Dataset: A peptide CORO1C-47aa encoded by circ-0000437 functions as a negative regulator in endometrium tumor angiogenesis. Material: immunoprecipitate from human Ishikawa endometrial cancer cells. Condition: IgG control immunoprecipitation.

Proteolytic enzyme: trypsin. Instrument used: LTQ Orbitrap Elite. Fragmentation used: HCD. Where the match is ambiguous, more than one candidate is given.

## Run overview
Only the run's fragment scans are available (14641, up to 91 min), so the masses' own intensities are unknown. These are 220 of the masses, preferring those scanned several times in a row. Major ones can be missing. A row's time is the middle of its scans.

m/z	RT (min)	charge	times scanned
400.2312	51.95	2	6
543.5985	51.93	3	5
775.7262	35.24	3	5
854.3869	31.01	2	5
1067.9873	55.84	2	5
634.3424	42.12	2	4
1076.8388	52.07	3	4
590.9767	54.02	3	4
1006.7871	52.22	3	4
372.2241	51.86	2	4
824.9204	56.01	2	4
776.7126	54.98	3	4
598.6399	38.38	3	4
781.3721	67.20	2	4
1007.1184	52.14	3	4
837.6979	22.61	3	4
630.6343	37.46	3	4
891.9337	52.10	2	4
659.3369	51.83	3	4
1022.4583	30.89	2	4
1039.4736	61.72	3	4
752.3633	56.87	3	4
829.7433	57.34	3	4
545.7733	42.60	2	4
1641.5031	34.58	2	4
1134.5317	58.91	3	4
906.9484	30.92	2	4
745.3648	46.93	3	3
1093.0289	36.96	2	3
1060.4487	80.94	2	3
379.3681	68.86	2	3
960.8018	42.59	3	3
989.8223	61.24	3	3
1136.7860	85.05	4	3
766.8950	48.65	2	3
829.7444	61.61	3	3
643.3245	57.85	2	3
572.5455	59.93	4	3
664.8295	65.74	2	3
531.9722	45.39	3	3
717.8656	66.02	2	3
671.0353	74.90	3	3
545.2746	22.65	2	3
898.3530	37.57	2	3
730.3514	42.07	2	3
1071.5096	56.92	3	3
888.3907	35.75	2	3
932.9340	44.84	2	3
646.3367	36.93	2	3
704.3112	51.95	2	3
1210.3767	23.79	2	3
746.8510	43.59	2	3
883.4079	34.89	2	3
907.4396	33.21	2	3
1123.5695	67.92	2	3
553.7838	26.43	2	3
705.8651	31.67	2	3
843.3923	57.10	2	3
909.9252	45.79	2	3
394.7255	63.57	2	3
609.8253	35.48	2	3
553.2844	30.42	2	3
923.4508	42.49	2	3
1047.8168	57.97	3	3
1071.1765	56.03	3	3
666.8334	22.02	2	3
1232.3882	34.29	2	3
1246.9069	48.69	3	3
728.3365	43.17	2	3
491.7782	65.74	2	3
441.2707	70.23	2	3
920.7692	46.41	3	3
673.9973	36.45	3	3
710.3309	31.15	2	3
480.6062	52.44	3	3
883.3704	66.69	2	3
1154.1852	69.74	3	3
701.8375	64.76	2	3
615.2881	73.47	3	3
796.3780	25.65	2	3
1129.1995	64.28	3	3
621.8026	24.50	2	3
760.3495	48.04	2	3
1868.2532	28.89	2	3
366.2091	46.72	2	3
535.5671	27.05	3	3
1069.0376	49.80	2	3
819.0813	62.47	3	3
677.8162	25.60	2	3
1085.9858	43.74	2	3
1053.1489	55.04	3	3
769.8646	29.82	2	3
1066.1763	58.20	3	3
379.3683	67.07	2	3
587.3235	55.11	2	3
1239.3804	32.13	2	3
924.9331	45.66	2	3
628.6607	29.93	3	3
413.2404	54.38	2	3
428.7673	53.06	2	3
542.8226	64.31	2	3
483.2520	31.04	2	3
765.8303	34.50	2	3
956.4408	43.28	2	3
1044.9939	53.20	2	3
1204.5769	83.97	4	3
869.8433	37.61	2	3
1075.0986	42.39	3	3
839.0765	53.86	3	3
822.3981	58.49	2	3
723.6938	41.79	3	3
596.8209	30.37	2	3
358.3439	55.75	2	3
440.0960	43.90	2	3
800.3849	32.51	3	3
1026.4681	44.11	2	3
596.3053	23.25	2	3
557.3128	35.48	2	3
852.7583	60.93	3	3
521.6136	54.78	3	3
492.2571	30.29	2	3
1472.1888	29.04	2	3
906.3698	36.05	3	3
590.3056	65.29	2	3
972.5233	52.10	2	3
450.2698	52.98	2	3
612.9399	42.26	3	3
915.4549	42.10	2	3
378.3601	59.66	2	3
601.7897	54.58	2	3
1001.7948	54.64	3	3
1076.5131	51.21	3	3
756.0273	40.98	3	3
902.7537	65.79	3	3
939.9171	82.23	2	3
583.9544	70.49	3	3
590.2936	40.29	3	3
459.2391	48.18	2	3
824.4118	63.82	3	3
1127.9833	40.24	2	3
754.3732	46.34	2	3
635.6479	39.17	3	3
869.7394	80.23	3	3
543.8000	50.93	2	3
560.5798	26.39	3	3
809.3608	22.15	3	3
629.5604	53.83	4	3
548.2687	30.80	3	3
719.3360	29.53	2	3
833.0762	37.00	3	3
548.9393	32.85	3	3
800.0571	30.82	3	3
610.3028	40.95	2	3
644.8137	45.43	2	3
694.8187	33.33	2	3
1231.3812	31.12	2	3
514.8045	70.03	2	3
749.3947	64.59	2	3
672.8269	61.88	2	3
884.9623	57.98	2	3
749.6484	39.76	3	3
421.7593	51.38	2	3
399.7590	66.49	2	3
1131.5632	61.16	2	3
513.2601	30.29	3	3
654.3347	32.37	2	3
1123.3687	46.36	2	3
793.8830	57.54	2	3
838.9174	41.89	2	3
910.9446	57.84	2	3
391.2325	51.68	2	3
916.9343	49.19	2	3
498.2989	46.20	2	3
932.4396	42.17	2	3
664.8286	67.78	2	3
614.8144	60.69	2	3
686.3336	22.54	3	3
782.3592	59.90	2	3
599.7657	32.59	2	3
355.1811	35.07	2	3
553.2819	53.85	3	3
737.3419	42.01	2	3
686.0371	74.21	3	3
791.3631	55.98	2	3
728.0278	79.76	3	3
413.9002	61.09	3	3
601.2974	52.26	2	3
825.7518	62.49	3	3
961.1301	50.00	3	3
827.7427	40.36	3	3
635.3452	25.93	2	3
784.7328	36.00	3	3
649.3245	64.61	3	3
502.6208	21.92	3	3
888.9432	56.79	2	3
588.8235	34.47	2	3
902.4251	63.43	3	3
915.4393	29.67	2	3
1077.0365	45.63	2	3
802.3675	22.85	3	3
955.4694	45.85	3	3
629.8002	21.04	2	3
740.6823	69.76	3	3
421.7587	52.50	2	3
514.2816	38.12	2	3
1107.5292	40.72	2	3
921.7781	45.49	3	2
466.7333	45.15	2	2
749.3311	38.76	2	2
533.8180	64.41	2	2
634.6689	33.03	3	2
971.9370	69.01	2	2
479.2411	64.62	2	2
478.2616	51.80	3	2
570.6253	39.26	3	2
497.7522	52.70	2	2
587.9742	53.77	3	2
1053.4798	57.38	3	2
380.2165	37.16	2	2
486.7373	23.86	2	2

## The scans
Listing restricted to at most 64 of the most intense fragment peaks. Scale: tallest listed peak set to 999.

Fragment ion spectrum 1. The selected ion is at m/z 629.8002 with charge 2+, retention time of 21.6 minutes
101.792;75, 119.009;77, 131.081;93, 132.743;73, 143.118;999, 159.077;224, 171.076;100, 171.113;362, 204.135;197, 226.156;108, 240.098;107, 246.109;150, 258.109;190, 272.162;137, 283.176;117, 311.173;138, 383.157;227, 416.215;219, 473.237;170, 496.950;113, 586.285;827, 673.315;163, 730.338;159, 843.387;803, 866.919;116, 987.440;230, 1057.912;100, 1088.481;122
Candidate peptides:
#1 GLTGSP[Oxidation]GSP[Oxidation]GPDGK	favoured
Annotation:
| m/z | ion |
|---|---|
| 204.135 | y2 |
| 473.237 | y5 |
| 730.338 | y8 |
| 987.440 | y11 |
| 1088.481 | y12 |
| 171.113 | b2 |
| 272.162 | b3 |
| 416.215 | b5 |
| 586.285 | b7 |
| 673.315 | b8 |
| 843.387 | b10 |
| 311.173 | b4-18 |
| 143.118 | a2 |
| 131.081 | int TG-28 |
| 159.077 | int TG |
| 171.076 | int P[Oxidation]G |
| 240.098 | int GSP[Oxidation]-18 |
| 246.109 | int TGS |
| 258.109 | int GSP[Oxidation] |
| 383.157 | int P[Oxidation]GPD |

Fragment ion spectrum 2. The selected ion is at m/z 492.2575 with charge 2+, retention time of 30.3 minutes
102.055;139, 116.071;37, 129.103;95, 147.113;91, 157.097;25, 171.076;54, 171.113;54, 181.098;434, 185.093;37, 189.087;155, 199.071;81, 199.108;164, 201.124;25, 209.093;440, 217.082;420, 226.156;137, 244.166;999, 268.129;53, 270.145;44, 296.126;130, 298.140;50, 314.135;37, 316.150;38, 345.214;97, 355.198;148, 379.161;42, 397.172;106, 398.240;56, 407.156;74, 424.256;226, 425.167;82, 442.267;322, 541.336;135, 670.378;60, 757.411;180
Candidate peptides:
#1 EPSEVPTPK	secure
Annotation:
| m/z | ion |
|---|---|
| 147.113 | y1 |
| 244.166 | y2 |
| 345.214 | y3 |
| 442.267 | y4 |
| 541.336 | y5 |
| 670.378 | y6 |
| 757.411 | y7 |
| 314.135 | b3 |
| 129.103 | y1-18 |
| 226.156 | y2-18 |
| 424.256 | y4-18 |
| 209.093 | b2-18 |
| 296.126 | b3-18 |
| 425.167 | b4-18 |
| 102.055 | a1 |
| 199.108 | a2 |
| 157.097 | int PS-28 |
| 185.093 | int PS |
| 189.087 | int SE-28 |
| 199.071 | int SE-18 |
| 217.082 | int SE |
| 298.140 | int SEV-18 |
| 316.150 | int SEV |

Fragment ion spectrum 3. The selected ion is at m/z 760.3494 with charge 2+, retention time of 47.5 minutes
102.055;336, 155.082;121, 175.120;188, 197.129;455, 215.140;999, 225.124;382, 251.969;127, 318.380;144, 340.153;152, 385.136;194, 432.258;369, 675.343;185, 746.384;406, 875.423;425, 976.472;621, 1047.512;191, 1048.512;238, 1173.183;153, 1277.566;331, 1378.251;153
Candidate peptides:
#1 ELDDATEANEGLSR	secure
Annotation:
| m/z | ion |
|---|---|
| 175.120 | y1 |
| 432.258 | y4 |
| 675.343 | y6 |
| 746.384 | y7 |
| 875.423 | y8 |
| 976.472 | y9 |
| 1047.512 | y10 |
| 1277.566 | y12 |
| 225.124 | b2-18 |
| 340.153 | b3-18 |
| 102.055 | a1 |
| 215.140 | a2 |
| 1048.512 | y10 isotope |

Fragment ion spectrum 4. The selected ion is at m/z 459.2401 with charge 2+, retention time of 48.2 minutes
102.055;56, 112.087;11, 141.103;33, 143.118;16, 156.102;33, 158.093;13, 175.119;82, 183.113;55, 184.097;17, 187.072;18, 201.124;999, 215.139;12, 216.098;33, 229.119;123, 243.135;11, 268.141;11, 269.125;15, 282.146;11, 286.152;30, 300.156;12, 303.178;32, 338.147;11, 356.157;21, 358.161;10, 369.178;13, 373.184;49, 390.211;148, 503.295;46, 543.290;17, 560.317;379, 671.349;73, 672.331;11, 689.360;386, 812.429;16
Candidate peptides:
#1 DLEGLSQR	secure
Annotation:
| m/z | ion |
|---|---|
| 175.119 | y1 |
| 303.178 | y2 |
| 390.211 | y3 |
| 503.295 | y4 |
| 560.317 | y5 |
| 689.360 | y6 |
| 229.119 | b2 |
| 358.161 | b3 |
| 158.093 | y1-17 |
| 286.152 | y2-17 |
| 373.184 | y3-17 |
| 543.290 | y5-17 |
| 671.349 | y6-18 |
| 672.331 | y6-17 |
| 201.124 | a2 |
| 187.072 | int EG |
| 215.139 | int LE-28 |
| 216.098 | int SQ |
| 243.135 | int LE |
| 282.146 | int LEG-18 |
| 300.156 | int LEG |
| 102.055 | immonium E |
| 112.087 | immonium R-17 |

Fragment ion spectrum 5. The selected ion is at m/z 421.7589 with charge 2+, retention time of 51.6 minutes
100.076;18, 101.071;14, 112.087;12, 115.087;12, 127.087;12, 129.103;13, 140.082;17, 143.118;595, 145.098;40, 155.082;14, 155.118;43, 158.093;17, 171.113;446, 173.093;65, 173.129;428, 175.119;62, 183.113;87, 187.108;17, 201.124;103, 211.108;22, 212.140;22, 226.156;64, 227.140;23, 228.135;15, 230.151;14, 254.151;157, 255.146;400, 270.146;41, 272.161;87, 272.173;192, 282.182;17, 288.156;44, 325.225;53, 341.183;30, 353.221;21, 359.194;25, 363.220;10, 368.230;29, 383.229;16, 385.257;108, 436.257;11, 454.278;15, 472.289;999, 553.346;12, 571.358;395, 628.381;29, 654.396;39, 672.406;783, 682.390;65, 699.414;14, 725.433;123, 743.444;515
Candidate peptides:
#1 VATVSLPR	secure
Annotation:
| m/z | ion |
|---|---|
| 175.119 | y1 |
| 272.173 | y2 |
| 385.257 | y3 |
| 472.289 | y4 |
| 571.358 | y5 |
| 672.406 | y6 |
| 743.444 | y7 |
| 171.113 | b2 |
| 272.161 | b3 |
| 158.093 | y1-17 |
| 255.146 | y2-17 |
| 368.230 | y3-17 |
| 454.278 | y4-18 |
| 228.135 | y4-17(2+) |
| 553.346 | y5-18 |
| 654.396 | y6-18 |
| 725.433 | y7-18 |
| 363.220 | y7-18(2+) |
| 254.151 | b3-18 |
| 353.221 | b4-18 |
| 143.118 | a2 |
| 145.098 | int AT-28 |
| 155.082 | int AT-18 |
| 173.093 | int AT |
| 173.129 | int TV-28 |
| 183.113 | int TV-18 |
| 187.108 | int VS |
| 201.124 | int TV |
| 270.146 | int TVS-18 |
| 288.156 | int TVS |
| 359.194 | int ATVS |
| 112.087 | immonium R-17 |

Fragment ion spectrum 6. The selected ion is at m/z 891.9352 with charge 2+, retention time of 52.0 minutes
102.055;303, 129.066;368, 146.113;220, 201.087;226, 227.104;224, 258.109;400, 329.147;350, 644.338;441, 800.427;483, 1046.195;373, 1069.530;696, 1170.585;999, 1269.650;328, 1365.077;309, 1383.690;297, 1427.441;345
Candidate peptides:
#1 GAEAANVTGPDGVPVEGSR	secure
Annotation:
| m/z | ion |
|---|---|
| 644.338 | y6 |
| 800.427 | y8 |
| 1069.530 | y11 |
| 1170.585 | y12 |
| 1269.650 | y13 |
| 1383.690 | y14 |
| 129.066 | b2 |
| 258.109 | b3 |
| 329.147 | b4 |
| 201.087 | int AE |
| 102.055 | immonium E |

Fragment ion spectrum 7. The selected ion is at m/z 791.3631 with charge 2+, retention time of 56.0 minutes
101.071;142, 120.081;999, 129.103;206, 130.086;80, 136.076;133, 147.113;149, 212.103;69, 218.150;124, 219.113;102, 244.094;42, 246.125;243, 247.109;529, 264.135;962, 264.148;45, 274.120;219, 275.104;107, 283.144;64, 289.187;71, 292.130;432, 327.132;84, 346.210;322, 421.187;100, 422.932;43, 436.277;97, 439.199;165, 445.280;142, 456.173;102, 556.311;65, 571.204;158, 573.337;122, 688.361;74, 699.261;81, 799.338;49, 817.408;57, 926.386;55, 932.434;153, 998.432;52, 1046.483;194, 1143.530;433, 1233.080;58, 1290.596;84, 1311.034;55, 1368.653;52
Candidate peptides:
#1 QYFPNDEDQVGAAK	secure
Annotation:
| m/z | ion |
|---|---|
| 147.113 | y1 |
| 218.150 | y2 |
| 289.187 | y3 |
| 346.210 | y4 |
| 445.280 | y5 |
| 573.337 | y6 |
| 688.361 | y7 |
| 817.408 | y8 |
| 932.434 | y9 |
| 1046.483 | y10 |
| 1143.530 | y11 |
| 1290.596 | y12 |
| 292.130 | b2 |
| 439.199 | b3 |
| 129.103 | y1-18 |
| 130.086 | y1-17 |
| 556.311 | y6-17 |
| 274.120 | b2-18 |
| 275.104 | b2-17 |
| 421.187 | b3-18 |
| 101.071 | a1 |
| 264.135 | a2 |
| 212.103 | int PN |
| 244.094 | int DQ |
| 327.132 | int PND |
| 456.173 | int PNDE |
| 571.204 | int PNDED |
| 699.261 | int PNDEDQ |
| 120.081 | immonium F |
| 136.076 | immonium Y |

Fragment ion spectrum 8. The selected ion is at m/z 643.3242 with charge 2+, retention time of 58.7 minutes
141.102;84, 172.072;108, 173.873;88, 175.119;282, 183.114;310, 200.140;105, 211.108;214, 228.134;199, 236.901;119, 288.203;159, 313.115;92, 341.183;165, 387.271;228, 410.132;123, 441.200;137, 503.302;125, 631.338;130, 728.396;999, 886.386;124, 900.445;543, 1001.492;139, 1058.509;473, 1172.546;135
Candidate peptides:
#1 LNGTD[Carbamidomethyl]PEDVIR	probable
Annotation:
| m/z | ion |
|---|---|
| 175.119 | y1 |
| 288.203 | y2 |
| 387.271 | y3 |
| 631.338 | y5 |
| 728.396 | y6 |
| 900.445 | y7 |
| 1001.492 | y8 |
| 1058.509 | y9 |
| 1172.546 | y10 |
| 228.134 | b2 |
| 211.108 | b2-17 |
| 200.140 | a2 |
| 172.072 | int NG |
| 441.200 | int PEDV |

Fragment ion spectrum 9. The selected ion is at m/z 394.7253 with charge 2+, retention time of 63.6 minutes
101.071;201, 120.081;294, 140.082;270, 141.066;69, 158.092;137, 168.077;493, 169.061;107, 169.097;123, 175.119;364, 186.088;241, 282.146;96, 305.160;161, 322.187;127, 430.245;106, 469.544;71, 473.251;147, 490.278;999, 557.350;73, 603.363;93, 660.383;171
Candidate peptides:
#1 QGLPAFR	secure
Annotation:
| m/z | ion |
|---|---|
| 175.119 | y1 |
| 322.187 | y2 |
| 490.278 | y4 |
| 603.363 | y5 |
| 660.383 | y6 |
| 186.088 | b2 |
| 305.160 | y2-17 |
| 473.251 | y4-17 |
| 168.077 | b2-18 |
| 169.061 | b2-17 |
| 282.146 | b3-17 |
| 101.071 | a1 |
| 158.092 | a2 |
| 169.097 | int PA |
| 120.081 | immonium F |

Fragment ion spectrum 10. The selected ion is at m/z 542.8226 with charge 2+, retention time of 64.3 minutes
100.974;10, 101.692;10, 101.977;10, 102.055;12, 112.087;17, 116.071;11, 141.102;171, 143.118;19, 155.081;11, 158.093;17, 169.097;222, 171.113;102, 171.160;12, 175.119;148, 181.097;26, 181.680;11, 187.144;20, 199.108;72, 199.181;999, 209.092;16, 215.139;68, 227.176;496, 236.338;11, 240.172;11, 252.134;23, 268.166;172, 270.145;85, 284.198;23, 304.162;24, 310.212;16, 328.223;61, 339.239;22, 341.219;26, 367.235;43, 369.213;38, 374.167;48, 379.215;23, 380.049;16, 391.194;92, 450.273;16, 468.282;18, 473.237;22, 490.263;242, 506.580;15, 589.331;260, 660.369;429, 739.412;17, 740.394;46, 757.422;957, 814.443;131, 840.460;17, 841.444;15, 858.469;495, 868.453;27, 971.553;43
Candidate peptides:
#1 LITPAVVSER	secure
Annotation:
| m/z | ion |
|---|---|
| 175.119 | y1 |
| 304.162 | y2 |
| 391.194 | y3 |
| 490.263 | y4 |
| 589.331 | y5 |
| 660.369 | y6 |
| 757.422 | y7 |
| 379.215 | y7(2+) |
| 858.469 | y8 |
| 971.553 | y9 |
| 227.176 | b2 |
| 328.223 | b3 |
| 158.093 | y1-17 |
| 374.167 | y3-17 |
| 473.237 | y4-17 |
| 739.412 | y7-18 |
| 740.394 | y7-17 |
| 840.460 | y8-18 |
| 841.444 | y8-17 |
| 310.212 | b3-18 |
| 199.181 | a2 |
| 141.102 | int PA-28 |
| 143.118 | int AV-28 |
| 169.097 | int PA |
| 171.113 | int AV |
| 181.097 | int TP-18 |
| 187.144 | int IT-28 |
| 199.108 | int TP |
| 215.139 | int IT |
| 252.134 | int TPA-18 |
| 268.166 | int PAV |
| 270.145 | int TPA |
| 367.235 | int PAVV |
| 369.213 | int TPAV |
| 102.055 | immonium E |
| 112.087 | immonium R-17 |

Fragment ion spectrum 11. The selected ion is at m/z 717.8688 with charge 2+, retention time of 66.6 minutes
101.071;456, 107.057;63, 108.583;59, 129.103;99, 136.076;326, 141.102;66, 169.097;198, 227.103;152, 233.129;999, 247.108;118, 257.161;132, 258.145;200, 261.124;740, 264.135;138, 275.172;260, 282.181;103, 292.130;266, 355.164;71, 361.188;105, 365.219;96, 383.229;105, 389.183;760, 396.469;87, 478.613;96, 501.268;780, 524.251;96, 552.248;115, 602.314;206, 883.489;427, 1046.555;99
Candidate peptides:
#1 PYQYPALTPEQK	secure
Annotation:
| m/z | ion |
|---|---|
| 275.172 | y2 |
| 501.268 | y4 |
| 602.314 | y5 |
| 883.489 | y8 |
| 1046.555 | y9 |
| 261.124 | b2 |
| 389.183 | b3 |
| 552.248 | b4 |
| 129.103 | y1-18 |
| 257.161 | y2-18 |
| 258.145 | y2-17 |
| 233.129 | a2 |
| 361.188 | a3 |
| 524.251 | a4 |
| 141.102 | int PA-28 |
| 169.097 | int PA |
| 227.103 | int PE |
| 264.135 | int YQ-28 |
| 282.181 | int PAL |
| 292.130 | int YQ |
| 355.164 | int PEQ |
| 383.229 | int PALT |
| 101.071 | immonium Q |
| 136.076 | immonium Y |

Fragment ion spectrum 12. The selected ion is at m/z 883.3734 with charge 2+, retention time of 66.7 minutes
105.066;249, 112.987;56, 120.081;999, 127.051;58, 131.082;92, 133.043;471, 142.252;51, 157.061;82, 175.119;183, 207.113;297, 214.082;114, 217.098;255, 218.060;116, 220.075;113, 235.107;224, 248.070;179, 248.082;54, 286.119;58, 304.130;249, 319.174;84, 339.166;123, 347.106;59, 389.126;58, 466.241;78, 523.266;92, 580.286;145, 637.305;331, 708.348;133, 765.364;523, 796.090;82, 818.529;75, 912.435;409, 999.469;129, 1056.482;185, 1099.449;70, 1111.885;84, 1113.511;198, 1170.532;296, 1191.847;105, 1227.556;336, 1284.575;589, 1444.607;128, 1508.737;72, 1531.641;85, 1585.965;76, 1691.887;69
Candidate peptides:
#1 FSSC[Carbamidomethyl]GGGGGSFGAGGGFGSR	secure
Annotation:
| m/z | ion |
|---|---|
| 175.119 | y1 |
| 319.174 | y3 |
| 466.241 | y4 |
| 523.266 | y5 |
| 580.286 | y6 |
| 637.305 | y7 |
| 708.348 | y8 |
| 765.364 | y9 |
| 912.435 | y10 |
| 999.469 | y11 |
| 1056.482 | y12 |
| 1113.511 | y13 |
| 1170.532 | y14 |
| 1227.556 | y15 |
| 1284.575 | y16 |
| 1444.607 | y17 |
| 1531.641 | y18 |
| 235.107 | b2 |
| 217.098 | b2-18 |
| 304.130 | b3-18 |
| 207.113 | a2 |
| 218.060 | int C[Carbamidomethyl]G |
| 220.075 | int SC[Carbamidomethyl]-28 |
| 248.070 | int SC[Carbamidomethyl] |
| 120.081 | immonium F |
| 133.043 | immonium C(cam) |

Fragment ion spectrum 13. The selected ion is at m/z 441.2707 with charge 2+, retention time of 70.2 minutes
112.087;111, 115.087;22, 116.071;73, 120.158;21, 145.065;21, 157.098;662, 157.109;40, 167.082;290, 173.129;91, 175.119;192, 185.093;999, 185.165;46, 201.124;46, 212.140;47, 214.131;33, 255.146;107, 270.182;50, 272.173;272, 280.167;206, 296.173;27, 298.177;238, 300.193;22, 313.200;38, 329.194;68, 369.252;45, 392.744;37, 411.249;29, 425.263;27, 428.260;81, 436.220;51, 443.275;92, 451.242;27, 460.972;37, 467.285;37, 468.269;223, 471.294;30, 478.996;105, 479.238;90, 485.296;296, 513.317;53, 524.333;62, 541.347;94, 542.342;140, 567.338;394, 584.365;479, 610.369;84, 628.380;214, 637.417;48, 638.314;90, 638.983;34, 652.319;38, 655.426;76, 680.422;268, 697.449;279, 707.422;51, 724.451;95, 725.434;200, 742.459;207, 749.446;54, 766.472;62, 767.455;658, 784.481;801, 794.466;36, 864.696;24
Candidate peptides:
#1 PSIVGRPR	secure
Annotation:
| m/z | ion |
|---|---|
| 175.119 | y1 |
| 272.173 | y2 |
| 485.296 | y4 |
| 584.365 | y5 |
| 697.449 | y6 |
| 784.481 | y7 |
| 392.744 | y7(2+) |
| 185.093 | b2 |
| 298.177 | b3 |
| 610.369 | b6 |
| 707.422 | b7 |
| 157.109 | y1-18 |
| 255.146 | y2-17 |
| 411.249 | y3-17 |
| 467.285 | y4-18 |
| 468.269 | y4-17 |
| 567.338 | y5-17 |
| 680.422 | y6-17 |
| 766.472 | y7-18 |
| 767.455 | y7-17 |
| 167.082 | b2-18 |
| 280.167 | b3-18 |
| 157.098 | a2 |
| 270.182 | a3 |
| 173.129 | int SI-28 |
| 201.124 | int SI |
| 214.131 | int GR |
| 300.193 | int SIV |
| 313.200 | int VGR |
| 112.087 | immonium R-17 |

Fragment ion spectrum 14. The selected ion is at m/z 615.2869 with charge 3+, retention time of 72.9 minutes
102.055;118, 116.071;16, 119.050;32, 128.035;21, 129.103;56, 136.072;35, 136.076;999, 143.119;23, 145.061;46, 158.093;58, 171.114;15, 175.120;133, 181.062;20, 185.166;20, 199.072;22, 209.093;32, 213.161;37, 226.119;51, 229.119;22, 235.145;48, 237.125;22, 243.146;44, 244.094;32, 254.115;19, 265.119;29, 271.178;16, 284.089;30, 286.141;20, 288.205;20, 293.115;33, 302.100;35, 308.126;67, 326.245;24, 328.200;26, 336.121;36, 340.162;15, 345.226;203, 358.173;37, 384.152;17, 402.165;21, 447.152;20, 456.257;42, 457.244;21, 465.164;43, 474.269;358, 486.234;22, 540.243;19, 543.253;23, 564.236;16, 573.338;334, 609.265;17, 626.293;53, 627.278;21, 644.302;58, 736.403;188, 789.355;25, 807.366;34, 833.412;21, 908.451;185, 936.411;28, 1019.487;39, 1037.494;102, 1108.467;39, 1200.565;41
Candidate peptides:
#1 NKDQGTYED[Carbamidomethyl]YVEGLR	probable
Annotation:
| m/z | ion |
|---|---|
| 175.120 | y1 |
| 288.205 | y2 |
| 345.226 | y3 |
| 474.269 | y4 |
| 573.338 | y5 |
| 736.403 | y6 |
| 908.451 | y7 |
| 1037.494 | y8 |
| 1200.565 | y9 |
| 243.146 | b2 |
| 358.173 | b3 |
| 486.234 | b4 |
| 543.253 | b5 |
| 644.302 | b6 |
| 807.366 | b7 |
| 936.411 | b8 |
| 1108.467 | b9 |
| 158.093 | y1-17 |
| 271.178 | y2-17 |
| 328.200 | y3-17 |
| 456.257 | y4-18 |
| 457.244 | y4-17 |
| 1019.487 | y8-18 |
| 226.119 | b2-17 |
| 340.162 | b3-18 |
| 626.293 | b6-18 |
| 627.278 | b6-17 |
| 789.355 | b7-18 |
| 143.119 | int GL-28 |
| 171.114 | int GL |
| 229.119 | int VE |
| 237.125 | int TY-28 |
| 244.094 | int DQ |
| 265.119 | int TY |
| 284.089 | int ED[Carbamidomethyl]-18 |
| 286.141 | int VEG |
| 293.115 | int YE |
| 302.100 | int ED[Carbamidomethyl] |
| 308.126 | int D[Carbamidomethyl]Y-28 |
| 336.121 | int D[Carbamidomethyl]Y |
| 402.165 | int DQGT |
| 447.152 | int YED[Carbamidomethyl]-18 |
| 465.164 | int YED[Carbamidomethyl] |
| 564.236 | int ED[Carbamidomethyl]YV |
| 102.055 | immonium E |
| 136.076 | immonium Y |

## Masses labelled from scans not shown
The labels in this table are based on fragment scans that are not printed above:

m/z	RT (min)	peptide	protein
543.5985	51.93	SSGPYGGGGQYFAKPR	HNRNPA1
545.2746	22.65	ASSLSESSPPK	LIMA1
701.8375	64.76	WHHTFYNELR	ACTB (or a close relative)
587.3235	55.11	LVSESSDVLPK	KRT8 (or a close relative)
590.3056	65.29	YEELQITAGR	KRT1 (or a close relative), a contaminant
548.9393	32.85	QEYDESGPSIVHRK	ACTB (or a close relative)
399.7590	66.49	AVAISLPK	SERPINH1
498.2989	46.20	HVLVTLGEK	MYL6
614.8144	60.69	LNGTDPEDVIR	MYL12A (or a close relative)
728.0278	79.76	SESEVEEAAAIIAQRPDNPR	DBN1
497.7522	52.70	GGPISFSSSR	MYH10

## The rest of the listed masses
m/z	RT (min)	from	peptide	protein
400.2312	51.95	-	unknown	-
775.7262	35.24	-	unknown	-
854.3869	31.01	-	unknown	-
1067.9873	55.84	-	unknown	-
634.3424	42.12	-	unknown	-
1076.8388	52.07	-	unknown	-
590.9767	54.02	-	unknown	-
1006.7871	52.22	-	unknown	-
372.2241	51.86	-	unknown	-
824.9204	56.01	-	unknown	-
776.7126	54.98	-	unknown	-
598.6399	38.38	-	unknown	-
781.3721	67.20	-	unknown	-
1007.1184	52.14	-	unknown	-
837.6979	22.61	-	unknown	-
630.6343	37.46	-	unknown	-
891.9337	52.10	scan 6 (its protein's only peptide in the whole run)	GAEAANVTGPDGVPVEGSR	YBX3 (rests on one peptide)
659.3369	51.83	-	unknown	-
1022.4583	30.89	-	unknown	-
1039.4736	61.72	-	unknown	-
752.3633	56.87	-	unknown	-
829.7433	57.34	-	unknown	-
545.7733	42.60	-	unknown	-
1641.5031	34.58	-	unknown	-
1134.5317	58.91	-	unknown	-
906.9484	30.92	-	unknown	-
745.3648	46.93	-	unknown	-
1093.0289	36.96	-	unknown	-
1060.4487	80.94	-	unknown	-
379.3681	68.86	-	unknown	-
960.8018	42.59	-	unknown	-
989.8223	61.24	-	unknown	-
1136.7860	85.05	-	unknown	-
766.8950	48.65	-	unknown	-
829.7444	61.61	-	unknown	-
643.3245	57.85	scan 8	LNGTD[Carbamidomethyl]PEDVIR	MYL12A (or a close relative)
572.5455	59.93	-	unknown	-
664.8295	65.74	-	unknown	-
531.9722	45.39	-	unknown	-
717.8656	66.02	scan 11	PYQYPALTPEQK	ALDOA
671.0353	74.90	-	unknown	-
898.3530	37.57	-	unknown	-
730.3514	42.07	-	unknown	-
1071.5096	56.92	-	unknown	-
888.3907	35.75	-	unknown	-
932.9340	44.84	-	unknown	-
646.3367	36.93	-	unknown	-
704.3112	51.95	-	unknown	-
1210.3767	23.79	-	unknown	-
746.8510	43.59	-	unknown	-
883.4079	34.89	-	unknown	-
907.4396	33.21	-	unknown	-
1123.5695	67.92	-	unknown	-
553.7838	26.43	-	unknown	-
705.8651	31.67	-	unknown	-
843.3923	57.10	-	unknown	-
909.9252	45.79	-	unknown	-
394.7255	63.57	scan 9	QGLPAFR	CRTAP (or a close relative)
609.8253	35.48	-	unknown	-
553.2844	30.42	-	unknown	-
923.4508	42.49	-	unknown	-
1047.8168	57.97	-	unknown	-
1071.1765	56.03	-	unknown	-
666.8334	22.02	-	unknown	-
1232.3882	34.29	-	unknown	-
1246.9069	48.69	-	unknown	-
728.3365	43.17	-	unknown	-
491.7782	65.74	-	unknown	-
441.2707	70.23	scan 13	PSIVGRPR	ACTB (or a close relative)
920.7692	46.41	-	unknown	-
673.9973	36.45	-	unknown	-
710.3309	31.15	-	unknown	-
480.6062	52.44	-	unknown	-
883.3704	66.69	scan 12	FSSC[Carbamidomethyl]GGGGGSFGAGGGFGSR	KRT1 (or a close relative), a contaminant
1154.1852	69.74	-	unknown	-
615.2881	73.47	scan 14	NKDQGTYED[Carbamidomethyl]YVEGLR	MYL6
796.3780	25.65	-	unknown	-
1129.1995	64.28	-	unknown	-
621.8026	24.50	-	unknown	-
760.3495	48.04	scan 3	ELDDATEANEGLSR	MYH10
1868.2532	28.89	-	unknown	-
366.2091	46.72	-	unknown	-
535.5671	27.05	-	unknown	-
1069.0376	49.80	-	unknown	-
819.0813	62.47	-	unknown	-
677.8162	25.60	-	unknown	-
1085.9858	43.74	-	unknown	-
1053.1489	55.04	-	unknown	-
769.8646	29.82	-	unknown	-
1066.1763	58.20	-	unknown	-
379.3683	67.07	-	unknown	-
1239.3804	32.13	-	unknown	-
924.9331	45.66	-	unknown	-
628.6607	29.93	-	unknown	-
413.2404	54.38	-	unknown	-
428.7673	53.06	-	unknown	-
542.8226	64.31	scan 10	LITPAVVSER	RPS25
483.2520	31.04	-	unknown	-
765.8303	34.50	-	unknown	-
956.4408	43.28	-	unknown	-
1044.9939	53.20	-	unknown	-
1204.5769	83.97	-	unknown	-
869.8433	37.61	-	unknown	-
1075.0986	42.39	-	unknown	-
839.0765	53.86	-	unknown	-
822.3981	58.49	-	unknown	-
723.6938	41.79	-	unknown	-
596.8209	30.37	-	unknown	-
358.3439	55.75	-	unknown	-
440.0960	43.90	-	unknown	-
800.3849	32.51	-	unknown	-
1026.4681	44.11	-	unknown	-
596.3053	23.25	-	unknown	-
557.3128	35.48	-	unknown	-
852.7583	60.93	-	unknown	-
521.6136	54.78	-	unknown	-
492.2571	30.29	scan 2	EPSEVPTPK	HMGA1
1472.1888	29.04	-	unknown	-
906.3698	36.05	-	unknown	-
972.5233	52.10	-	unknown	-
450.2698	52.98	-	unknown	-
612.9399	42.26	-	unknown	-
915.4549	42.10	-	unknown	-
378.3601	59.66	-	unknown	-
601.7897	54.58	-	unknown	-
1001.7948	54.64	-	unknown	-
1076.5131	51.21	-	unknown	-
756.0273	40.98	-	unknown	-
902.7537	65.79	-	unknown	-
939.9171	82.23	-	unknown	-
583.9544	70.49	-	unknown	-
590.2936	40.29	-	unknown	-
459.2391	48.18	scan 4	DLEGLSQR	MYH9
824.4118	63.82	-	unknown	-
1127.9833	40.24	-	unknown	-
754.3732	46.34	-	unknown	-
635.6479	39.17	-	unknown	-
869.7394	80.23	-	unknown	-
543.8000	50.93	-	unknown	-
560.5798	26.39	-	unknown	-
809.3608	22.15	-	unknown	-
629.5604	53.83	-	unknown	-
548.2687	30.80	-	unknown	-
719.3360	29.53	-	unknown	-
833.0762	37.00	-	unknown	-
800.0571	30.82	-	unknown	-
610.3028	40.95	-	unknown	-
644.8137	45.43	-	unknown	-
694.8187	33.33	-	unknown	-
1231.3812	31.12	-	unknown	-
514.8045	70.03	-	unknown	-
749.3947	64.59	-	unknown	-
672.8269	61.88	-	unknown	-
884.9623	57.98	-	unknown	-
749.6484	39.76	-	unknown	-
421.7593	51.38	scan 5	VATVSLPR	Trypsin (P00761) of Sus scrofa, a contaminant
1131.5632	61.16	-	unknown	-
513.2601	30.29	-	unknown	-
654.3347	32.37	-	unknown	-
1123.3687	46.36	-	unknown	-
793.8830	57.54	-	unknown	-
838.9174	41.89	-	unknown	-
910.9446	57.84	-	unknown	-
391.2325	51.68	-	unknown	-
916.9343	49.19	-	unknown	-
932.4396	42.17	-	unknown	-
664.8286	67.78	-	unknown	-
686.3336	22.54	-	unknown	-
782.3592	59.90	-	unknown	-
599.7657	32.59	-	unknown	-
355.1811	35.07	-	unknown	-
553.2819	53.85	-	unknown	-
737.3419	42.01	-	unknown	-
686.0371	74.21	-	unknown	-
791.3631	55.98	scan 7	QYFPNDEDQVGAAK	P4HA1
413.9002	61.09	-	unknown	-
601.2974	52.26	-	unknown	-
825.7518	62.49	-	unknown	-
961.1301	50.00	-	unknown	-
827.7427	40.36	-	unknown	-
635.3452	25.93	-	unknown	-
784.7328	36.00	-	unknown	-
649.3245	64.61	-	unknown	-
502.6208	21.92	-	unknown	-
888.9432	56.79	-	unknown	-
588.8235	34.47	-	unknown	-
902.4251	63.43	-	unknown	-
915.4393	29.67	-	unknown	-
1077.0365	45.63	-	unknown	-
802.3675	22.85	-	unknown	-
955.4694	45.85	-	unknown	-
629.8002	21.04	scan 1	GLTGSP[Oxidation]GSP[Oxidation]GPDGK (uncertain)	COL1A1, if the peptide is right
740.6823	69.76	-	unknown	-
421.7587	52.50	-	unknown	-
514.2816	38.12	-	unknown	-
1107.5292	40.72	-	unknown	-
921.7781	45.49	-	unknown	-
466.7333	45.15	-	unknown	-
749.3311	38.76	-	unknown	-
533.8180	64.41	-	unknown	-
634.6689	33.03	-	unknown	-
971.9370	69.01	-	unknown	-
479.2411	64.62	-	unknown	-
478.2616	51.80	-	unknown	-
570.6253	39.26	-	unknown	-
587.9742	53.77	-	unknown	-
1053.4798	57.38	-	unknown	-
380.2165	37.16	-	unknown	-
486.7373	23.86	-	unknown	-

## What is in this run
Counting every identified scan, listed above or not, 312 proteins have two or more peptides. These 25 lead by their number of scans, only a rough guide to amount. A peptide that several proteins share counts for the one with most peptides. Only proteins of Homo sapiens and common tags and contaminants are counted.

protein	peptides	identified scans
Myosin-9 (MYH9, P35579)	156	225
Actin, cytoplasmic 1 (ACTB, P60709)	44	91
Plectin (PLEC, Q15149)	72	74
Myosin-10 (MYH10, P35580)	65	71
Unconventional myosin-Ic (MYO1C, O00159)	41	47
Protein disulfide-isomerase (P4HB, P07237)	32	47
Vimentin (VIM, P08670)	38	44
Spectrin alpha chain, non-erythrocytic 1 (SPTAN1, Q13813)	43	43
Keratin, type II cytoskeletal 1 (KRT1, P04264), a common contaminant	32	41
Alpha-actinin-4 (ACTN4, O43707)	33	37
Spectrin beta chain, non-erythrocytic 1 (SPTBN1, Q01082)	35	36
Prolyl 4-hydroxylase subunit alpha-1 (P4HA1, P13674)	24	33
Trypsin (P00761, Sus scrofa), a common contaminant	17	30
Albumin (ALB, P02769, Bos taurus), a common contaminant	27	28
Src substrate cortactin (CTTN, Q14247)	26	28
Keratin, type I cytoskeletal 9 (KRT9, P35527), a common contaminant	22	27
Keratin, type II cytoskeletal 2 epidermal (KRT2, P35908), a common contaminant	21	23
Supervillin (SVIL, O95425)	21	22
Endoplasmic reticulum chaperone BiP (HSPA5, P11021)	21	22
Small ribosomal subunit protein uS13 (RPS18, P62269)	19	22
Alpha-enolase (ENO1, P06733)	19	22
F-actin-capping protein subunit beta (CAPZB, P47756)	19	22
Pyruvate kinase PKM (PKM, P14618)	18	21
Actin-related protein 3 (ACTR3, P61158)	17	21
Ankycorbin (RAI14, Q9P0K7)	19	19